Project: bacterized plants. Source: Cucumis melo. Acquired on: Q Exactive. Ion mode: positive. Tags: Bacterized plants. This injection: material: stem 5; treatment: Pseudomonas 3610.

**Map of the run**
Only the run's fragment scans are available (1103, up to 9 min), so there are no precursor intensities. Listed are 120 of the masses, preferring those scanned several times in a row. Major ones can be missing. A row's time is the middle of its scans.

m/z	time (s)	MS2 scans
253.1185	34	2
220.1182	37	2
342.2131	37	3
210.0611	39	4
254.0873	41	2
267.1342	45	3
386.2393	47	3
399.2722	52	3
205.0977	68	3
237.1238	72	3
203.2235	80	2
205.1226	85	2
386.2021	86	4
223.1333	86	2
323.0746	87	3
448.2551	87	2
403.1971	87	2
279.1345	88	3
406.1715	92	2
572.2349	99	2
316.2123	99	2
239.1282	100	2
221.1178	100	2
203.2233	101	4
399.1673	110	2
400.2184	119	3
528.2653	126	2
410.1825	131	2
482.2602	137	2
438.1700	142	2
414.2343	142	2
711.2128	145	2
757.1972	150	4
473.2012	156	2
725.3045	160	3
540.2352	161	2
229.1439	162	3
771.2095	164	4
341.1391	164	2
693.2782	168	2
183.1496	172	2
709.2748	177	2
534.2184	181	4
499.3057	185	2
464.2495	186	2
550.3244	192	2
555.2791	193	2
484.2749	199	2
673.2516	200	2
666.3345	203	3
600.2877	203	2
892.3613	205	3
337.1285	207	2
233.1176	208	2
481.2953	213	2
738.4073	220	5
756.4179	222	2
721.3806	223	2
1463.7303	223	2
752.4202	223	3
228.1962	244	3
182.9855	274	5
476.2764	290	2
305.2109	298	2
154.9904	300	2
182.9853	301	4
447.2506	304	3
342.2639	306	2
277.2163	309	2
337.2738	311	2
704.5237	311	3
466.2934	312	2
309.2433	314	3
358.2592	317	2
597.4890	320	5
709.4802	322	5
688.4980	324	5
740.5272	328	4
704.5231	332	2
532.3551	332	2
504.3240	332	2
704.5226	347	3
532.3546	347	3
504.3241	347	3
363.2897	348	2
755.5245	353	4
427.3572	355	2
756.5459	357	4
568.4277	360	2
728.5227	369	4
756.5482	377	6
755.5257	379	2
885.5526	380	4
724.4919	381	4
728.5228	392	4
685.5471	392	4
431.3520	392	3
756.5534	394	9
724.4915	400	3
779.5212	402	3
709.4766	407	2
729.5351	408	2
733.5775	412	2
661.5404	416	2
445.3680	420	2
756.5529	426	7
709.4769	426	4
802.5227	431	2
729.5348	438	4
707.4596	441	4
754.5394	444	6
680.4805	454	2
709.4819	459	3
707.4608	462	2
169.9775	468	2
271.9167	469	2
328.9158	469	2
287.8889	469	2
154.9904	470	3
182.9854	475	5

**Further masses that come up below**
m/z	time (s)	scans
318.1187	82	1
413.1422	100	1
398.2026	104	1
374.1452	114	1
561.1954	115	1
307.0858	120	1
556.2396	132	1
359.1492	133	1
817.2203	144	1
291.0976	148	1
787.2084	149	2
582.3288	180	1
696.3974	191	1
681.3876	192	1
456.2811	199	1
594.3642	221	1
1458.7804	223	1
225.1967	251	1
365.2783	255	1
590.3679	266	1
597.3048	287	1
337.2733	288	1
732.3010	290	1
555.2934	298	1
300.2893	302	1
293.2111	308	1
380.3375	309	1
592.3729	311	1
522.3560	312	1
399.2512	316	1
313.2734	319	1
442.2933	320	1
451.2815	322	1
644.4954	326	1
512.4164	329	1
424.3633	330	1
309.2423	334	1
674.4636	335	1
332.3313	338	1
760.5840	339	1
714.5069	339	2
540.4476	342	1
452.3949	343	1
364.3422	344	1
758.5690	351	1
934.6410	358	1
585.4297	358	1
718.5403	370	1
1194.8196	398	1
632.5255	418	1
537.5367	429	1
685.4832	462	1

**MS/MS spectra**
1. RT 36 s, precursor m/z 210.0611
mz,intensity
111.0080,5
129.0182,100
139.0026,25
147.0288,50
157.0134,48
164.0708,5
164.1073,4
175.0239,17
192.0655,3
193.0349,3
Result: [M+NH4]+ of Citric acid (C6H8O7); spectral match. O=C(O)CC(O)(CC(=O)O)C(=O)O.
Annotated peaks:
  111.0080 C5H3O3+
  129.0182 C5H5O4+
  147.0288 C5H7O5+
  157.0134 C6H5O5+
  175.0239 C6H7O6+
  193.0349 C6H9O7+

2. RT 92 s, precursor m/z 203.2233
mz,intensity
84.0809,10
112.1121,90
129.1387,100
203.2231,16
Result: Spermine, NCCCNCCCCNCCCN; C10H26N4, [M+H]+. No standard was run.
Annotated peaks:
  84.0809 C5H10N+
  129.1387 C7H17N2+ (*CCCCNCCCN)
  203.2231 precursor
Chance of each structure for C10H26N4 [M+H]+:
  92% Spermine, NCCCNCCCCNCCCN
  8% not listed

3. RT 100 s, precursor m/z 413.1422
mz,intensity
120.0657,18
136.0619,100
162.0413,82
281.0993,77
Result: Likely N6-Threonylcarbamoyladenosine, CC(O)C(NC(=O)Nc1ncnc2c1ncn2C1OC(CO)C(O)C1O)C(=O)O (C15H20N6O8, [M+H]+).
Annotated peaks:
  120.0657 C4H10NO3+ (*NC(C(=O)O)C(C)O)
  136.0619 C5H6N5+ protonated adenine
  162.0413 C6H4N5O+
  281.0993 C10H13N6O4+ (*n1cnc2c(NC(=O)NC(C(=O)O)C(C)O)ncnc21)
Chance of each structure for C15H20N6O8 [M+H]+:
  76% N6-Threonylcarbamoyladenosine, CC(O)C(NC(=O)Nc1ncnc2c1ncn2C1OC(CO)C(O)C1O)C(=O)O
  24% not listed

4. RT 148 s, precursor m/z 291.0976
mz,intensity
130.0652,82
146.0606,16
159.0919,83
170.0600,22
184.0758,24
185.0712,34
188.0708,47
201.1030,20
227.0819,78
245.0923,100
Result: [M+H]+ of C14H14N2O5; best candidate, uncertain: Malonyltryptophan, O=C(O)CC(=O)NC(Cc1c[nH]c2ccccc12)C(=O)O. Class: Carboxylic acids and derivatives.
Annotated peaks:
  130.0652 C9H8N+
  146.0606 C9H8NO+
  159.0919 C10H11N2+
  170.0600 C11H8NO+
  184.0758 C12H10NO+
  185.0712 C11H9N2O+
  188.0708 C11H10NO2+
  201.1030 C12H13N2O+
  227.0819 C13H11N2O2+
  245.0923 C13H13N2O3+
Chance of each structure for C14H14N2O5 [M+H]+:
  68% Malonyltryptophan, O=C(O)CC(=O)NC(Cc1c[nH]c2ccccc12)C(=O)O
  32% not listed

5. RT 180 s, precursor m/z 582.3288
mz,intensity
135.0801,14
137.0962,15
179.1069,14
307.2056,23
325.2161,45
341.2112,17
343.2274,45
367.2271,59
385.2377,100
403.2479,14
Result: [M+NH4]+ of C30H44O10; a weak lead is CC(=O)C1C(O)CC2(C)C3CC=C4C(CC(OC5OC(CO)C(O)C(O)C5O)C(=O)C4(C)C)C3(C)C(=O)CC12C or something close to it.
Annotated peaks:
  135.0801 C9H11O+
  137.0962 C9H13O+
  179.1069 C11H15O2+
  307.2056 C22H27O+
  325.2161 C22H29O2+
  341.2112 C22H29O3+
  343.2274 C22H31O3+
  385.2377 C24H33O4+
  403.2479 C24H35O5+
Chance of each structure for C30H44O10 [M+NH4]+:
  39% CC(=O)C1C(O)CC2(C)C3CC=C4C(CC(OC5OC(CO)C(O)C(O)C5O)C(=O)C4(C)C)C3(C)C(=O)CC12C
  61% not listed

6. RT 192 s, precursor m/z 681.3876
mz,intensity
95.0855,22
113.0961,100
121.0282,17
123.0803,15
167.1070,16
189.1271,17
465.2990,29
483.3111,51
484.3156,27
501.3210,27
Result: [M+H]+ of C36H56O12; a weak lead is CC(C)(O)CCC(=O)C(C)(O)C1C(O)CC2(C)C3CC=C4C(CC(OC5OC(CO)C(O)C(O)C5O)C(=O)C4(C)C)C3(C)C(=O)CC12C or something close to it. Class: Steroids and steroid derivatives.
Annotated peaks:
  95.0855 C7H11+
  113.0961 C7H13O+
  121.0282 C7H5O2+
  123.0803 C8H11O+
  167.1070 C10H15O2+
  189.1271 C13H17O+
  483.3111 C30H43O5+
  501.3210 C30H45O6+

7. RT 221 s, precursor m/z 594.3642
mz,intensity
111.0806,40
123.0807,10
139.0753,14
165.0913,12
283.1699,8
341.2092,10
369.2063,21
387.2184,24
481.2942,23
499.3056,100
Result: [M+NH4]+ of C32H48O9; a weak lead is CC(=O)OC(C)(C)C=CC(=O)C(C)(O)C1C(O)CC2(C)C3C(O)C=C4C(CC(O)C(O)C4(C)C)C3(C)C(=O)CC12C or something close to it. Class: Steroids and steroid derivatives.
Annotated peaks:
  111.0806 C7H11O+
  123.0807 C8H11O+
  139.0753 C8H11O2+
  165.0913 C10H13O2+
  283.1699 C19H23O2+
  387.2184 C23H31O5+
  481.2942 C30H41O5+
  499.3056 C30H43O6+
Chance of each structure for C32H48O9 [M+NH4]+:
  34% CC(=O)OC(C)(C)C=CC(=O)C(C)(O)C1C(O)CC2(C)C3C(O)C=C4C(CC(O)C(O)C4(C)C)C3(C)C(=O)CC12C
  5% CC(=O)OC1C(C(C)(O)C(=O)C=CC(C)(C)O)C2(C)CC(=O)C3(C)C4CC(O)C(O)C(C)(C)C4=CCC3C2(C)C1O
  4% CC(=O)OC(C)(C)C=CC(=O)C(C)(O)C1C(O)CC2(C)C3CC=C(C(C)C)C(CC(=O)CO)C3(CO)C(=O)CC12C
  4% CC(=O)OC1C(O)C(C(C)(O)C(=O)C=CC(C)(C)O)C2(C)CC(=O)C3(C)C4CC(O)C(O)C(C)(C)C4=CCC3C12C
  53% not listed

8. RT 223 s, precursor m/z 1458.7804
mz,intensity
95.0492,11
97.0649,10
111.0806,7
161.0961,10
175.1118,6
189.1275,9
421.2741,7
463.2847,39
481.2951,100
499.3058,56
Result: [2M+NH4]+ of C38H56O13; a weak lead is Cucurbitacin B 2-O-beta-D-glucoside, CC(=O)OC(C)(C)C=CC(=O)C(C)(O)C1C(O)CC2(C)C3CC=C4C(CC(OC5OC(CO)C(O)C(O)C5O)C(=O)C4(C)C)C3(C)C(=O)CC12C or something close to it. Class: Steroids and steroid derivatives. Another ion of the same compound would help confirm this.
Annotated peaks:
  95.0492 C6H7O+
  97.0649 C6H9O+
  111.0806 C7H11O+
  161.0961 C11H13O+
  175.1118 C12H15O+
  189.1275 C13H17O+
  421.2741 C28H37O3+
  463.2847 C30H39O4+
  481.2951 C30H41O5+
  499.3058 C30H43O6+

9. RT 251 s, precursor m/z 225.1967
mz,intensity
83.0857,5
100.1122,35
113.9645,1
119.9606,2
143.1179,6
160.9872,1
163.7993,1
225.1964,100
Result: Dicyclohexylurea, O=C(NC1CCCCC1)NC1CCCCC1; C13H24N2O, [M+H]+. No standard was run.
Annotated peaks:
  83.0857 C6H11+ (*C1CCCCC1)
  100.1122 C6H14N+ (*NC1CCCCC1)
  143.1179 C7H15N2O+ (*NC(=O)NC1CCCCC1)
  225.1964 precursor
Chance of each structure for C13H24N2O [M+H]+:
  97% Dicyclohexylurea, O=C(NC1CCCCC1)NC1CCCCC1
  3% not listed

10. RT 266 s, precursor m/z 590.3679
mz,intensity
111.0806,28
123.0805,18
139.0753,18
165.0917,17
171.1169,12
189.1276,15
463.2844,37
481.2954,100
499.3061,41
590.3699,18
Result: [M+NH4]+ of C33H48O8; best candidate, uncertain: CCC(=O)OC(C)(C)C=CC(=O)C(C)(O)C1C(O)CC2(C)C3CC=C4C(CC(O)C(=O)C4(C)C)C3(C)C(=O)CC12C.
Annotated peaks:
  111.0806 C7H11O+
  123.0805 C8H11O+
  139.0753 C8H11O2+
  165.0917 C10H13O2+
  171.1169 C13H15+
  189.1276 C13H17O+
  463.2844 C30H39O4+
  481.2954 C30H41O5+
  499.3061 C30H43O6+
  590.3699 precursor
Chance of each structure for C33H48O8 [M+NH4]+:
  62% CCC(=O)OC(C)(C)C=CC(=O)C(C)(O)C1C(O)CC2(C)C3CC=C4C(CC(O)C(=O)C4(C)C)C3(C)C(=O)CC12C
  38% not listed

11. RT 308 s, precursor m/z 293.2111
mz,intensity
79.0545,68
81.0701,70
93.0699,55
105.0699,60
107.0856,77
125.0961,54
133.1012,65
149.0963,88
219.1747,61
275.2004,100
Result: Probably FA 18:4;O, C18H28O3, as [M+H]+.
Annotated peaks:
  79.0545 C6H7+
  81.0701 C6H9+
  93.0699 C7H9+
  105.0699 C8H9+
  107.0856 C8H11+
  125.0961 C8H13O+
  133.1012 C10H13+
  149.0963 C10H13O+
  219.1747 C15H23O+
  275.2004 C18H27O2+

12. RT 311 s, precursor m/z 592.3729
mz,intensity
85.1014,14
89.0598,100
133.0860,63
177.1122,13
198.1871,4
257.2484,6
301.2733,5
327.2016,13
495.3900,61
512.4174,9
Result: [M+NH4]+ of C26H54O11S; a weak lead is CCCCCCCCCCCCOCCOCCOCCOCCOCCOCCOCCOS(=O)(=O)O or something close to it.
Annotated peaks:
  85.1014 C6H13+
  89.0598 C4H9O2+
  133.0860 C6H13O3+
  177.1122 C8H17O4+
  257.2484 C16H33O2+
  301.2733 C18H37O3+
  327.2016 C14H31O8+
  495.3900 C26H55O8+

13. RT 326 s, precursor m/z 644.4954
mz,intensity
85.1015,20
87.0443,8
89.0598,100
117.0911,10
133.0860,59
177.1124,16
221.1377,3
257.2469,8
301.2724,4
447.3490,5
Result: [M+NH4]+ of C32H66O11; a weak lead is CCCCCCCCCCCCOCCOCCOCCOCCOCCOCCOCCOCCOCCOCCO or something close to it.
Annotated peaks:
  85.1015 C6H13+
  87.0443 C4H7O2+
  89.0598 C4H9O2+
  117.0911 C6H13O2+
  133.0860 C6H13O3+
  177.1124 C8H17O4+
  257.2469 C16H33O2+

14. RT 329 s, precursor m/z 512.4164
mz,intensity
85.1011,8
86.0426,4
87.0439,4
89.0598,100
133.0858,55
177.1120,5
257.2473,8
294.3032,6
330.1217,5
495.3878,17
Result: [M+NH4]+ of C26H54O8; a weak lead is Dodecylheptaglycol, CCCCCCCCCCCCOCCOCCOCCOCCOCCOCCOCCO or something close to it.
Annotated peaks:
  85.1011 C6H13+
  87.0439 C4H7O2+
  89.0598 C4H9O2+
  133.0858 C6H13O3+
  177.1120 C8H17O4+
  257.2473 C16H33O2+
  495.3878 C26H55O8+

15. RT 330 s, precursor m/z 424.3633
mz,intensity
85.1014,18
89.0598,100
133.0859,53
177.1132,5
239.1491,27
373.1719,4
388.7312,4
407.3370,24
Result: Likely Laureth-5, CCCCCCCCCCCCOCCOCCOCCOCCOCCO or a close isomer (C22H46O6, [M+NH4]+).
Annotated peaks:
  85.1014 C6H13+
  239.1491 C10H23O6+
  407.3370 C22H47O6+

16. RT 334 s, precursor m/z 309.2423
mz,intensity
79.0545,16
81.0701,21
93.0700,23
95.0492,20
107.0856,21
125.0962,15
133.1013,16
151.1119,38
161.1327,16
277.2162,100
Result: Probably FA 18:3;O methyl ester, C19H32O3, as [M+H]+.
Annotated peaks:
  79.0545 C6H7+
  81.0701 C6H9+
  93.0700 C7H9+
  95.0492 C6H7O+
  107.0856 C8H11+
  125.0962 C8H13O+
  133.1013 C10H13+
  151.1119 C10H15O+
  161.1327 C12H17+
  277.2162 C18H29O2+

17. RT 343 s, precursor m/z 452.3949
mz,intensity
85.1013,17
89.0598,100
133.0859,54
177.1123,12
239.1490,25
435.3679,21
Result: Likely CCCCCCCCCCCCCCOCCOCCOCCOCCOCCO or a close isomer (C24H50O6, [M+NH4]+).
Annotated peaks:
  85.1013 C6H13+
  239.1490 C10H23O6+
  435.3679 C24H51O6+

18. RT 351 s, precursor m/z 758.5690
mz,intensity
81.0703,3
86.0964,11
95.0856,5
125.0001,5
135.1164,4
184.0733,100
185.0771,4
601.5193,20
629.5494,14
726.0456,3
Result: [M+H]+ of PC 34:2, C42H80NO8P (rule-based lipid annotation).
Annotated peaks:
  86.0964 C5H12N+
  95.0856 C7H11+
  125.0001 C2H6O4P+
  184.0733 C5H15NO4P+
  601.5193 C39H69O4+
  629.5494 C41H73O4+

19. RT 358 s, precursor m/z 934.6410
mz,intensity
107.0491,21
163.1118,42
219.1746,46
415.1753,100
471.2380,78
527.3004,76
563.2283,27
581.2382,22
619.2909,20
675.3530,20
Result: Likely CC(C)(C)c1cc(CCC(=O)OCC(CO)(COC(=O)CCc2cc(C(C)(C)C)c(O)c(C(C)(C)C)c2)COC(=O)CCc2cc(C(C)(C)C)c(O)c(C(C)(C)C)c2)cc(C(C)(C)C)c1O (C56H84O10, [M+NH4]+).
Annotated peaks:
  107.0491 C7H7O+ hydroxybenzyl
  163.1118 C11H15O+
  219.1746 C15H23O+ (*Cc1cc(C(C)(C)C)c(O)c(C(C)(C)C)c1)
  415.1753 C23H27O7+
  471.2380 C27H35O7+
  527.3004 C31H43O7+
  581.2382 C32H37O10+
Chance of each structure for C56H84O10 [M+NH4]+:
  75% CC(C)(C)c1cc(CCC(=O)OCC(CO)(COC(=O)CCc2cc(C(C)(C)C)c(O)c(C(C)(C)C)c2)COC(=O)CCc2cc(C(C)(C)C)c(O)c(C(C)(C)C)c2)cc(C(C)(C)C)c1O
  25% not listed

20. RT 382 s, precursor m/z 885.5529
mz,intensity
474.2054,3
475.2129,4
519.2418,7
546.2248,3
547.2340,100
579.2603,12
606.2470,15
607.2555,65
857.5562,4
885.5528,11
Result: [M+H]+ of C55H72N4O6; a weak lead is Pheophytin-b, C=Cc1c(C)c2cc3nc(c4c5[nH]c(cc6nc(cc1[nH]2)C(C=O)=C6CC)c(C)c5C(=O)C4C(=O)OC)C(CCC(=O)OCC=C(C)CCCC(C)CCCC(C)CCCC(C)C)C3C or something close to it. Class: Tetrapyrroles and derivatives.
Annotated peaks:
  547.2340 C33H31N4O4+
  579.2603 C34H35N4O5+
  606.2470 C35H34N4O6+•
  607.2555 C35H35N4O6+
  857.5562 C54H73N4O5+
  885.5528 precursor

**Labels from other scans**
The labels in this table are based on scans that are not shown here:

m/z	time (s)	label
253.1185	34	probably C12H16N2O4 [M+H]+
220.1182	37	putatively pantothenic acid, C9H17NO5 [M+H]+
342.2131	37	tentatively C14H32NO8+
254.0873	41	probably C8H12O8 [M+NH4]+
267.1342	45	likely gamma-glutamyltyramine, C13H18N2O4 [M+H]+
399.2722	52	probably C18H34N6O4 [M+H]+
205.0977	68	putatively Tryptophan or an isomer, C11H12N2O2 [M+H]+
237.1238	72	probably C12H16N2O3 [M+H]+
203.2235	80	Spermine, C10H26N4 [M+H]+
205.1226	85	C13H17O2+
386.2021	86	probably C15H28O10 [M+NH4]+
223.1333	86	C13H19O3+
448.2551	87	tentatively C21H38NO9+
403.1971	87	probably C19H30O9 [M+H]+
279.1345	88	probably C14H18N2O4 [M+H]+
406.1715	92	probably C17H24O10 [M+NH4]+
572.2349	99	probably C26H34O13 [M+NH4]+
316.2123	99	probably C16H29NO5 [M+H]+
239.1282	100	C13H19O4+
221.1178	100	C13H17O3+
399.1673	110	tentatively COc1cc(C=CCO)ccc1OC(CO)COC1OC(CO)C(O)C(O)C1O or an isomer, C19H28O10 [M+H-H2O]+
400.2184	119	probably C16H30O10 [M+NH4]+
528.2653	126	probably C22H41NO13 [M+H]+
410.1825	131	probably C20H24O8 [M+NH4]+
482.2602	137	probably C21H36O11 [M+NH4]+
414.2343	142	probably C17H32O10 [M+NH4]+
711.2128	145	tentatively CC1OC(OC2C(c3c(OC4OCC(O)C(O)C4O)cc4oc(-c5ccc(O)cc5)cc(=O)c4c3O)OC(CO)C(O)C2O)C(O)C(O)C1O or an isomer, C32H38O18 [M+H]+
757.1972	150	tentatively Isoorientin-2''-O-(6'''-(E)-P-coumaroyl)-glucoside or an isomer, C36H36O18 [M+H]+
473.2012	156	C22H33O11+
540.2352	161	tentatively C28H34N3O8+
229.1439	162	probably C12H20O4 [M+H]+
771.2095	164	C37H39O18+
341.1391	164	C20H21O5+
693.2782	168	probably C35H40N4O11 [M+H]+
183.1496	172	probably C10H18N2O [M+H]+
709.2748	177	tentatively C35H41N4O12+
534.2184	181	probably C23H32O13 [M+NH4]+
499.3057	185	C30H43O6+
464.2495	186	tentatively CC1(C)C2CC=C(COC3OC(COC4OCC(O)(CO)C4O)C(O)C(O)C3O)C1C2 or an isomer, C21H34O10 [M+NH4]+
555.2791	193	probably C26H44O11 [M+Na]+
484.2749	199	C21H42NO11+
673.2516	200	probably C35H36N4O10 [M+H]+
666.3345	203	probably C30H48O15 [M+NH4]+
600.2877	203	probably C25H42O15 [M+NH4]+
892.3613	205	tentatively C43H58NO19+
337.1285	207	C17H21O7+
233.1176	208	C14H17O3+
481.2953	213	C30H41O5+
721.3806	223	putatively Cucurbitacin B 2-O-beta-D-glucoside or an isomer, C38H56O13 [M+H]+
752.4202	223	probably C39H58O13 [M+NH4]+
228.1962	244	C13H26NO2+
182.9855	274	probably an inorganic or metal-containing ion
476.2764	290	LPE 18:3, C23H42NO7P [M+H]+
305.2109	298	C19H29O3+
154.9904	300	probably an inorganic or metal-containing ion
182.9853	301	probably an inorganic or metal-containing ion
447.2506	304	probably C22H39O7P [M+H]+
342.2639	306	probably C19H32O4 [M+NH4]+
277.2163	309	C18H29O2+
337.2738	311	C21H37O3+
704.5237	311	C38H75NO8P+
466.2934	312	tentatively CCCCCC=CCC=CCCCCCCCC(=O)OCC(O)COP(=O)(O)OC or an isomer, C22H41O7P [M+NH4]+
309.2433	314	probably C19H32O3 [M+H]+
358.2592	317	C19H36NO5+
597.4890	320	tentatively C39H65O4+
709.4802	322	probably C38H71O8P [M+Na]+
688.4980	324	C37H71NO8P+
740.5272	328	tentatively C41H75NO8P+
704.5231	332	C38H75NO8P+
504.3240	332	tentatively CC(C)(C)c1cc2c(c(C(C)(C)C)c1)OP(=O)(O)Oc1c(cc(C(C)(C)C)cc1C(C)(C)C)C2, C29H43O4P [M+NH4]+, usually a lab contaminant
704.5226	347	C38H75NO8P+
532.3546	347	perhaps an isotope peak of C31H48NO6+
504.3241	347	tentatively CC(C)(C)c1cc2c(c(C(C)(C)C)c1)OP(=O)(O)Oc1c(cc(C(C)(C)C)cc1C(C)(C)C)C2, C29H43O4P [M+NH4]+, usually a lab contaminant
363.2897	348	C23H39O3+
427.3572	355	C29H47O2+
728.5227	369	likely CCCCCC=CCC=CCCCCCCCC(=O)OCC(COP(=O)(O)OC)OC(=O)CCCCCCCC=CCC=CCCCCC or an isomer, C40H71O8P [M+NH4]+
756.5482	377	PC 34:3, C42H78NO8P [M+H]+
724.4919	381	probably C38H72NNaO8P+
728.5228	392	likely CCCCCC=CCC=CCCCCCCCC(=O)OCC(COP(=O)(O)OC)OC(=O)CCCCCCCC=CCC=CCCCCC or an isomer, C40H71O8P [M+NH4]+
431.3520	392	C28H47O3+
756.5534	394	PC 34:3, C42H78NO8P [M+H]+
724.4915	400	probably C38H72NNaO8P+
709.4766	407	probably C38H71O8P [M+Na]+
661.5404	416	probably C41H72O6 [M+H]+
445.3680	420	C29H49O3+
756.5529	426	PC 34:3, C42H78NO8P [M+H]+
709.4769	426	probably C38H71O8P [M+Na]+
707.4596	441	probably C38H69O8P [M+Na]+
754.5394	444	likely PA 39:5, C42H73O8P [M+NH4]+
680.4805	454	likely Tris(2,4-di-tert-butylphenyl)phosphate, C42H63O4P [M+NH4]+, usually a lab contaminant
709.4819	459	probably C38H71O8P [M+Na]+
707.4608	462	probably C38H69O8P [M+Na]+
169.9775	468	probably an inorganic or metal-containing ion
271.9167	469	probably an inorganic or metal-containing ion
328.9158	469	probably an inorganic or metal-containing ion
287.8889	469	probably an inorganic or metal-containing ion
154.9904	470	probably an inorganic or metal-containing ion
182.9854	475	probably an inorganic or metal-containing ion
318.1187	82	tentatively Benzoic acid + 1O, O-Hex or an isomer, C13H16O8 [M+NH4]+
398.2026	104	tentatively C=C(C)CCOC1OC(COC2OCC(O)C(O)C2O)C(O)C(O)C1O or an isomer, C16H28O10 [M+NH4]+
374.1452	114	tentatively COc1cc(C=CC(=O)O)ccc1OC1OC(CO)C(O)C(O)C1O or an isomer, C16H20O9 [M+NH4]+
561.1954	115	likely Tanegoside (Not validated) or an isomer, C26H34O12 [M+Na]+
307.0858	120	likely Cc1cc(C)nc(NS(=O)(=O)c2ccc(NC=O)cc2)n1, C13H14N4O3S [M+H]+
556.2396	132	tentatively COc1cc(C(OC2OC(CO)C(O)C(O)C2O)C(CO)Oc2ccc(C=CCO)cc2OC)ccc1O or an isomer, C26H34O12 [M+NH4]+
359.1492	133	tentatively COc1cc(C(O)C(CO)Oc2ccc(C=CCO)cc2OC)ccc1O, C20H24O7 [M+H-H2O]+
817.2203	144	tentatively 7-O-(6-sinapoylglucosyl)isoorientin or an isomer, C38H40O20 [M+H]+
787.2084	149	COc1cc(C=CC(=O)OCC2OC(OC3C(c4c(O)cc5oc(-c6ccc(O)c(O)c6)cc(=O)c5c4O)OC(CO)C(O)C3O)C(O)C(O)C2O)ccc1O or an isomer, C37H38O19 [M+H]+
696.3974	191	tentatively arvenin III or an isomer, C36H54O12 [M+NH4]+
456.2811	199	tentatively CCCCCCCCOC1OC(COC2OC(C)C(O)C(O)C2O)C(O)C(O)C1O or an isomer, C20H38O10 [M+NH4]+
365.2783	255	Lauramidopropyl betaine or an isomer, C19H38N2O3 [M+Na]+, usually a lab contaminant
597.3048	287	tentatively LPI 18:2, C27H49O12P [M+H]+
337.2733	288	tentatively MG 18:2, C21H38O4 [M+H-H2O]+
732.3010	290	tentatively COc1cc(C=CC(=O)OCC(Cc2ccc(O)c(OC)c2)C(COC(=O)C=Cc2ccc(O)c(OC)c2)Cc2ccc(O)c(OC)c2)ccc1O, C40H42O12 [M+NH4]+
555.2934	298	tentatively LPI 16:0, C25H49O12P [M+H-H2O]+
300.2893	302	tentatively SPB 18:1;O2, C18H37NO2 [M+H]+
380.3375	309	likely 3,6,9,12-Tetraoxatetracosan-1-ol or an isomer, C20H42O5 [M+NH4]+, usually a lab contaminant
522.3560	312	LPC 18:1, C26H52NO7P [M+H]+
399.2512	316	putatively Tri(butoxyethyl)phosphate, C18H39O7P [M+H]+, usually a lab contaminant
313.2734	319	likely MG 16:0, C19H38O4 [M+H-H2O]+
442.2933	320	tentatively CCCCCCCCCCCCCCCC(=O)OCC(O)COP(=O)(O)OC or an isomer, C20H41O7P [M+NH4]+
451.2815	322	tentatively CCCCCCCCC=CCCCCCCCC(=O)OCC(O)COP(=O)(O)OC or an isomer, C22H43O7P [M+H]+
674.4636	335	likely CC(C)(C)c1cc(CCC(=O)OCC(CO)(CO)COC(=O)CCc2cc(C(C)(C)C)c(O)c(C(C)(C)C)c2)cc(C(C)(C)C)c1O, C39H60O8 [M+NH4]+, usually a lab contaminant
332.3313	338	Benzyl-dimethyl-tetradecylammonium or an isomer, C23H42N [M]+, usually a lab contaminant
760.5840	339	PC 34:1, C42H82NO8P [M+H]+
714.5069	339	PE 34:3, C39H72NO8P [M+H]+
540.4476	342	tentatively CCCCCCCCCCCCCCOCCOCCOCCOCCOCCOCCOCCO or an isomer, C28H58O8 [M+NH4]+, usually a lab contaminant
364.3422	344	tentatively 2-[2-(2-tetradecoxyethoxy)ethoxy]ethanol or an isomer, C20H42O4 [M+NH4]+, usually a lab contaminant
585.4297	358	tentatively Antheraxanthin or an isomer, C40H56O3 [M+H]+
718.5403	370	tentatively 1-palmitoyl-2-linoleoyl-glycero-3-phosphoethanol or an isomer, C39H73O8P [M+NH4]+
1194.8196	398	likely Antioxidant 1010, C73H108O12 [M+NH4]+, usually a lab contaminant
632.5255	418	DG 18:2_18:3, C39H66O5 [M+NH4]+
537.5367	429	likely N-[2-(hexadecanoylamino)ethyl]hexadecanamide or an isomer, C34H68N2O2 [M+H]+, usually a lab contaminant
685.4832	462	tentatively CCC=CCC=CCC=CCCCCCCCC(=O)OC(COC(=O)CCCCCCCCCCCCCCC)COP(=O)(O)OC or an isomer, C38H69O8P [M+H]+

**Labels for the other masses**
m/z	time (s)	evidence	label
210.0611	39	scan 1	putatively Citric acid, C6H8O7 [M+NH4]+
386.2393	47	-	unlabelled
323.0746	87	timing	probably [M+Na]+ of the molecule that gives 318.1187 (tentatively Benzoic acid + 1O, O-Hex or an isomer)
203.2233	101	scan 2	Spermine, C10H26N4 [M+H]+
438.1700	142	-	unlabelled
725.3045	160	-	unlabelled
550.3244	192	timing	probably [M+NH4]+ of the molecule that gives 555.2791 (C26H44O11)
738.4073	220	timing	probably [M+NH4]+ of the molecule that gives 721.3806 (putatively Cucurbitacin B 2-O-beta-D-glucoside or an isomer)
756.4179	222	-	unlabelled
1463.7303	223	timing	probably [2M+Na]+ of the molecule that gives 721.3806 (putatively Cucurbitacin B 2-O-beta-D-glucoside or an isomer)
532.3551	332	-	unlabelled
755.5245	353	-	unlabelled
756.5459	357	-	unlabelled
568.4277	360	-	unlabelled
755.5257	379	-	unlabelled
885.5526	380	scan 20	tentatively Pheophytin-b or an isomer, C55H72N4O6 [M+H]+
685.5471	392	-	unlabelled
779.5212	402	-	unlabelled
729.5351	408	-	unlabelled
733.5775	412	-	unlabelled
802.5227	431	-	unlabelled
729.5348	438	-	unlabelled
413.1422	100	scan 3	likely N6-Threonylcarbamoyladenosine, C15H20N6O8 [M+H]+
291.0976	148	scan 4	tentatively Malonyltryptophan, C14H14N2O5 [M+H]+
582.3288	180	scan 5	tentatively CC(=O)C1C(O)CC2(C)C3CC=C4C(CC(OC5OC(CO)C(O)C(O)C5O)C(=O)C4(C)C)C3(C)C(=O)CC12C or an isomer, C30H44O10 [M+NH4]+
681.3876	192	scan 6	tentatively CC(C)(O)CCC(=O)C(C)(O)C1C(O)CC2(C)C3CC=C4C(CC(OC5OC(CO)C(O)C(O)C5O)C(=O)C4(C)C)C3(C)C(=O)CC12C or an isomer, C36H56O12 [M+H]+
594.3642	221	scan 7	tentatively CC(=O)OC(C)(C)C=CC(=O)C(C)(O)C1C(O)CC2(C)C3C(O)C=C4C(CC(O)C(O)C4(C)C)C3(C)C(=O)CC12C or an isomer, C32H48O9 [M+NH4]+
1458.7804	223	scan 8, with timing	probably [2M+NH4]+ of the molecule that gives 721.3806 (putatively Cucurbitacin B 2-O-beta-D-glucoside or an isomer)
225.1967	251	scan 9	Dicyclohexylurea, C13H24N2O [M+H]+, usually a lab contaminant
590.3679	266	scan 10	tentatively CCC(=O)OC(C)(C)C=CC(=O)C(C)(O)C1C(O)CC2(C)C3CC=C4C(CC(O)C(=O)C4(C)C)C3(C)C(=O)CC12C, C33H48O8 [M+NH4]+
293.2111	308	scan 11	likely FA 18:4;O, C18H28O3 [M+H]+
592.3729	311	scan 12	tentatively CCCCCCCCCCCCOCCOCCOCCOCCOCCOCCOCCOS(=O)(=O)O or an isomer, C26H54O11S [M+NH4]+, usually a lab contaminant
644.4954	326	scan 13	tentatively CCCCCCCCCCCCOCCOCCOCCOCCOCCOCCOCCOCCOCCOCCO or an isomer, C32H66O11 [M+NH4]+, usually a lab contaminant
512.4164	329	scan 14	tentatively Dodecylheptaglycol or an isomer, C26H54O8 [M+NH4]+, usually a lab contaminant
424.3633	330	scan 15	likely Laureth-5 or an isomer, C22H46O6 [M+NH4]+, usually a lab contaminant
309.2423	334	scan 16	likely FA 18:3;O methyl ester, C19H32O3 [M+H]+
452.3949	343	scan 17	likely CCCCCCCCCCCCCCOCCOCCOCCOCCOCCO or an isomer, C24H50O6 [M+NH4]+, usually a lab contaminant
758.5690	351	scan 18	PC 34:2, C42H80NO8P [M+H]+
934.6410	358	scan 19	likely CC(C)(C)c1cc(CCC(=O)OCC(CO)(COC(=O)CCc2cc(C(C)(C)C)c(O)c(C(C)(C)C)c2)COC(=O)CCc2cc(C(C)(C)C)c(O)c(C(C)(C)C)c2)cc(C(C)(C)C)c1O, C56H84O10 [M+NH4]+, usually a lab contaminant

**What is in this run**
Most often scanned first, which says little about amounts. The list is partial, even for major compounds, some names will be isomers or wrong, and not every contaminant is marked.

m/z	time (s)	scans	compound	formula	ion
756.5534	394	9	PC 34:3	C42H78NO8P	[M+H]+
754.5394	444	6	likely PA 39:5	C42H73O8P	[M+NH4]+
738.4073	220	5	putatively Cucurbitacin B 2-O-beta-D-glucoside or an isomer	C38H56O13	probably [M+NH4]+
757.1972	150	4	tentatively Isoorientin-2''-O-(6'''-(E)-P-coumaroyl)-glucoside or an isomer	C36H36O18	[M+H]+
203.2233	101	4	Spermine	C10H26N4	[M+H]+
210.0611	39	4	putatively Citric acid	C6H8O7	[M+NH4]+
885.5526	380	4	tentatively Pheophytin-b or an isomer	C55H72N4O6	[M+H]+
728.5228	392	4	likely CCCCCC=CCC=CCCCCCCCC(=O)OCC(COP(=O)(O)OC)OC(=O)CCCCCCCC=CCC=CCCCCC or an isomer	C40H71O8P	[M+NH4]+
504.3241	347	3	tentatively CC(C)(C)c1cc2c(c(C(C)(C)C)c1)OP(=O)(O)Oc1c(cc(C(C)(C)C)cc1C(C)(C)C)C2, usually a lab contaminant	C29H43O4P	[M+NH4]+
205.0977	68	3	putatively Tryptophan or an isomer	C11H12N2O2	[M+H]+
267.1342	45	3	likely gamma-glutamyltyramine	C13H18N2O4	[M+H]+
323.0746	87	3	tentatively Benzoic acid + 1O, O-Hex or an isomer	C13H16O8	probably [M+Na]+
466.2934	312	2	tentatively CCCCCC=CCC=CCCCCCCCC(=O)OCC(O)COP(=O)(O)OC or an isomer	C22H41O7P	[M+NH4]+
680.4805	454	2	likely Tris(2,4-di-tert-butylphenyl)phosphate, usually a lab contaminant	C42H63O4P	[M+NH4]+
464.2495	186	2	tentatively CC1(C)C2CC=C(COC3OC(COC4OCC(O)(CO)C4O)C(O)C(O)C3O)C1C2 or an isomer	C21H34O10	[M+NH4]+
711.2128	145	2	tentatively CC1OC(OC2C(c3c(OC4OCC(O)C(O)C4O)cc4oc(-c5ccc(O)cc5)cc(=O)c4c3O)OC(CO)C(O)C2O)C(O)C(O)C1O or an isomer	C32H38O18	[M+H]+
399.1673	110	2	tentatively COc1cc(C=CCO)ccc1OC(CO)COC1OC(CO)C(O)C(O)C1O or an isomer	C19H28O10	[M+H-H2O]+
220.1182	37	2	putatively pantothenic acid	C9H17NO5	[M+H]+
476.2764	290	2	LPE 18:3	C23H42NO7P	[M+H]+
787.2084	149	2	COc1cc(C=CC(=O)OCC2OC(OC3C(c4c(O)cc5oc(-c6ccc(O)c(O)c6)cc(=O)c5c4O)OC(CO)C(O)C3O)C(O)C(O)C2O)ccc1O or an isomer	C37H38O19	[M+H]+
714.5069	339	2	PE 34:3	C39H72NO8P	[M+H]+
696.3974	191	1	tentatively arvenin III or an isomer	C36H54O12	[M+NH4]+
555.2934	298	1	tentatively LPI 16:0	C25H49O12P	[M+H-H2O]+
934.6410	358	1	likely CC(C)(C)c1cc(CCC(=O)OCC(CO)(COC(=O)CCc2cc(C(C)(C)C)c(O)c(C(C)(C)C)c2)COC(=O)CCc2cc(C(C)(C)C)c(O)c(C(C)(C)C)c2)cc(C(C)(C)C)c1O, usually a lab contaminant	C56H84O10	[M+NH4]+
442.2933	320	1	tentatively CCCCCCCCCCCCCCCC(=O)OCC(O)COP(=O)(O)OC or an isomer	C20H41O7P	[M+NH4]+
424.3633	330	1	likely Laureth-5 or an isomer, usually a lab contaminant	C22H46O6	[M+NH4]+
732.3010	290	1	tentatively COc1cc(C=CC(=O)OCC(Cc2ccc(O)c(OC)c2)C(COC(=O)C=Cc2ccc(O)c(OC)c2)Cc2ccc(O)c(OC)c2)ccc1O	C40H42O12	[M+NH4]+
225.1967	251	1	Dicyclohexylurea, usually a lab contaminant	C13H24N2O	[M+H]+
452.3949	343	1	likely CCCCCCCCCCCCCCOCCOCCOCCOCCOCCO or an isomer, usually a lab contaminant	C24H50O6	[M+NH4]+
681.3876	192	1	tentatively CC(C)(O)CCC(=O)C(C)(O)C1C(O)CC2(C)C3CC=C4C(CC(OC5OC(CO)C(O)C(O)C5O)C(=O)C4(C)C)C3(C)C(=O)CC12C or an isomer	C36H56O12	[M+H]+
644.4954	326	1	tentatively CCCCCCCCCCCCOCCOCCOCCOCCOCCOCCOCCOCCOCCOCCO or an isomer, usually a lab contaminant	C32H66O11	[M+NH4]+
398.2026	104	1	tentatively C=C(C)CCOC1OC(COC2OCC(O)C(O)C2O)C(O)C(O)C1O or an isomer	C16H28O10	[M+NH4]+
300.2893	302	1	tentatively SPB 18:1;O2	C18H37NO2	[M+H]+
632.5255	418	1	DG 18:2_18:3	C39H66O5	[M+NH4]+
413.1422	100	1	likely N6-Threonylcarbamoyladenosine	C15H20N6O8	[M+H]+
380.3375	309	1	likely 3,6,9,12-Tetraoxatetracosan-1-ol or an isomer, usually a lab contaminant	C20H42O5	[M+NH4]+
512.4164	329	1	tentatively Dodecylheptaglycol or an isomer, usually a lab contaminant	C26H54O8	[M+NH4]+
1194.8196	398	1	likely Antioxidant 1010, usually a lab contaminant	C73H108O12	[M+NH4]+
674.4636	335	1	likely CC(C)(C)c1cc(CCC(=O)OCC(CO)(CO)COC(=O)CCc2cc(C(C)(C)C)c(O)c(C(C)(C)C)c2)cc(C(C)(C)C)c1O, usually a lab contaminant	C39H60O8	[M+NH4]+
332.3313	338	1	Benzyl-dimethyl-tetradecylammonium or an isomer, usually a lab contaminant	C23H42N	[M]+
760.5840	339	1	PC 34:1	C42H82NO8P	[M+H]+
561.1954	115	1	likely Tanegoside (Not validated) or an isomer	C26H34O12	[M+Na]+
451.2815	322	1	tentatively CCCCCCCCC=CCCCCCCCC(=O)OCC(O)COP(=O)(O)OC or an isomer	C22H43O7P	[M+H]+
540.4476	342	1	tentatively CCCCCCCCCCCCCCOCCOCCOCCOCCOCCOCCOCCO or an isomer, usually a lab contaminant	C28H58O8	[M+NH4]+
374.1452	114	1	tentatively COc1cc(C=CC(=O)O)ccc1OC1OC(CO)C(O)C(O)C1O or an isomer	C16H20O9	[M+NH4]+
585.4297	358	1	tentatively Antheraxanthin or an isomer	C40H56O3	[M+H]+
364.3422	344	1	tentatively 2-[2-(2-tetradecoxyethoxy)ethoxy]ethanol or an isomer, usually a lab contaminant	C20H42O4	[M+NH4]+
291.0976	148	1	tentatively Malonyltryptophan	C14H14N2O5	[M+H]+
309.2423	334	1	likely FA 18:3;O methyl ester	C19H32O3	[M+H]+
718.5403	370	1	tentatively 1-palmitoyl-2-linoleoyl-glycero-3-phosphoethanol or an isomer	C39H73O8P	[M+NH4]+
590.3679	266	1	tentatively CCC(=O)OC(C)(C)C=CC(=O)C(C)(O)C1C(O)CC2(C)C3CC=C4C(CC(O)C(=O)C4(C)C)C3(C)C(=O)CC12C	C33H48O8	[M+NH4]+
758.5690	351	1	PC 34:2	C42H80NO8P	[M+H]+
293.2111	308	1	likely FA 18:4;O	C18H28O3	[M+H]+
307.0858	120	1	likely Cc1cc(C)nc(NS(=O)(=O)c2ccc(NC=O)cc2)n1	C13H14N4O3S	[M+H]+
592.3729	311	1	tentatively CCCCCCCCCCCCOCCOCCOCCOCCOCCOCCOCCOS(=O)(=O)O or an isomer, usually a lab contaminant	C26H54O11S	[M+NH4]+
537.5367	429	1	likely N-[2-(hexadecanoylamino)ethyl]hexadecanamide or an isomer, usually a lab contaminant	C34H68N2O2	[M+H]+
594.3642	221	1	tentatively CC(=O)OC(C)(C)C=CC(=O)C(C)(O)C1C(O)CC2(C)C3C(O)C=C4C(CC(O)C(O)C4(C)C)C3(C)C(=O)CC12C or an isomer	C32H48O9	[M+NH4]+
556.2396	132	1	tentatively COc1cc(C(OC2OC(CO)C(O)C(O)C2O)C(CO)Oc2ccc(C=CCO)cc2OC)ccc1O or an isomer	C26H34O12	[M+NH4]+
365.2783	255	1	Lauramidopropyl betaine or an isomer, usually a lab contaminant	C19H38N2O3	[M+Na]+
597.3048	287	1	tentatively LPI 18:2	C27H49O12P	[M+H]+
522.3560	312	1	LPC 18:1	C26H52NO7P	[M+H]+
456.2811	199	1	tentatively CCCCCCCCOC1OC(COC2OC(C)C(O)C(O)C2O)C(O)C(O)C1O or an isomer	C20H38O10	[M+NH4]+
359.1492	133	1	tentatively COc1cc(C(O)C(CO)Oc2ccc(C=CCO)cc2OC)ccc1O	C20H24O7	[M+H-H2O]+
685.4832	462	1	tentatively CCC=CCC=CCC=CCCCCCCCC(=O)OC(COC(=O)CCCCCCCCCCCCCCC)COP(=O)(O)OC or an isomer	C38H69O8P	[M+H]+
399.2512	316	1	putatively Tri(butoxyethyl)phosphate, usually a lab contaminant	C18H39O7P	[M+H]+
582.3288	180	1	tentatively CC(=O)C1C(O)CC2(C)C3CC=C4C(CC(OC5OC(CO)C(O)C(O)C5O)C(=O)C4(C)C)C3(C)C(=O)CC12C or an isomer	C30H44O10	[M+NH4]+
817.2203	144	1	tentatively 7-O-(6-sinapoylglucosyl)isoorientin or an isomer	C38H40O20	[M+H]+
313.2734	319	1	likely MG 16:0	C19H38O4	[M+H-H2O]+
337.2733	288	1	tentatively MG 18:2	C21H38O4	[M+H-H2O]+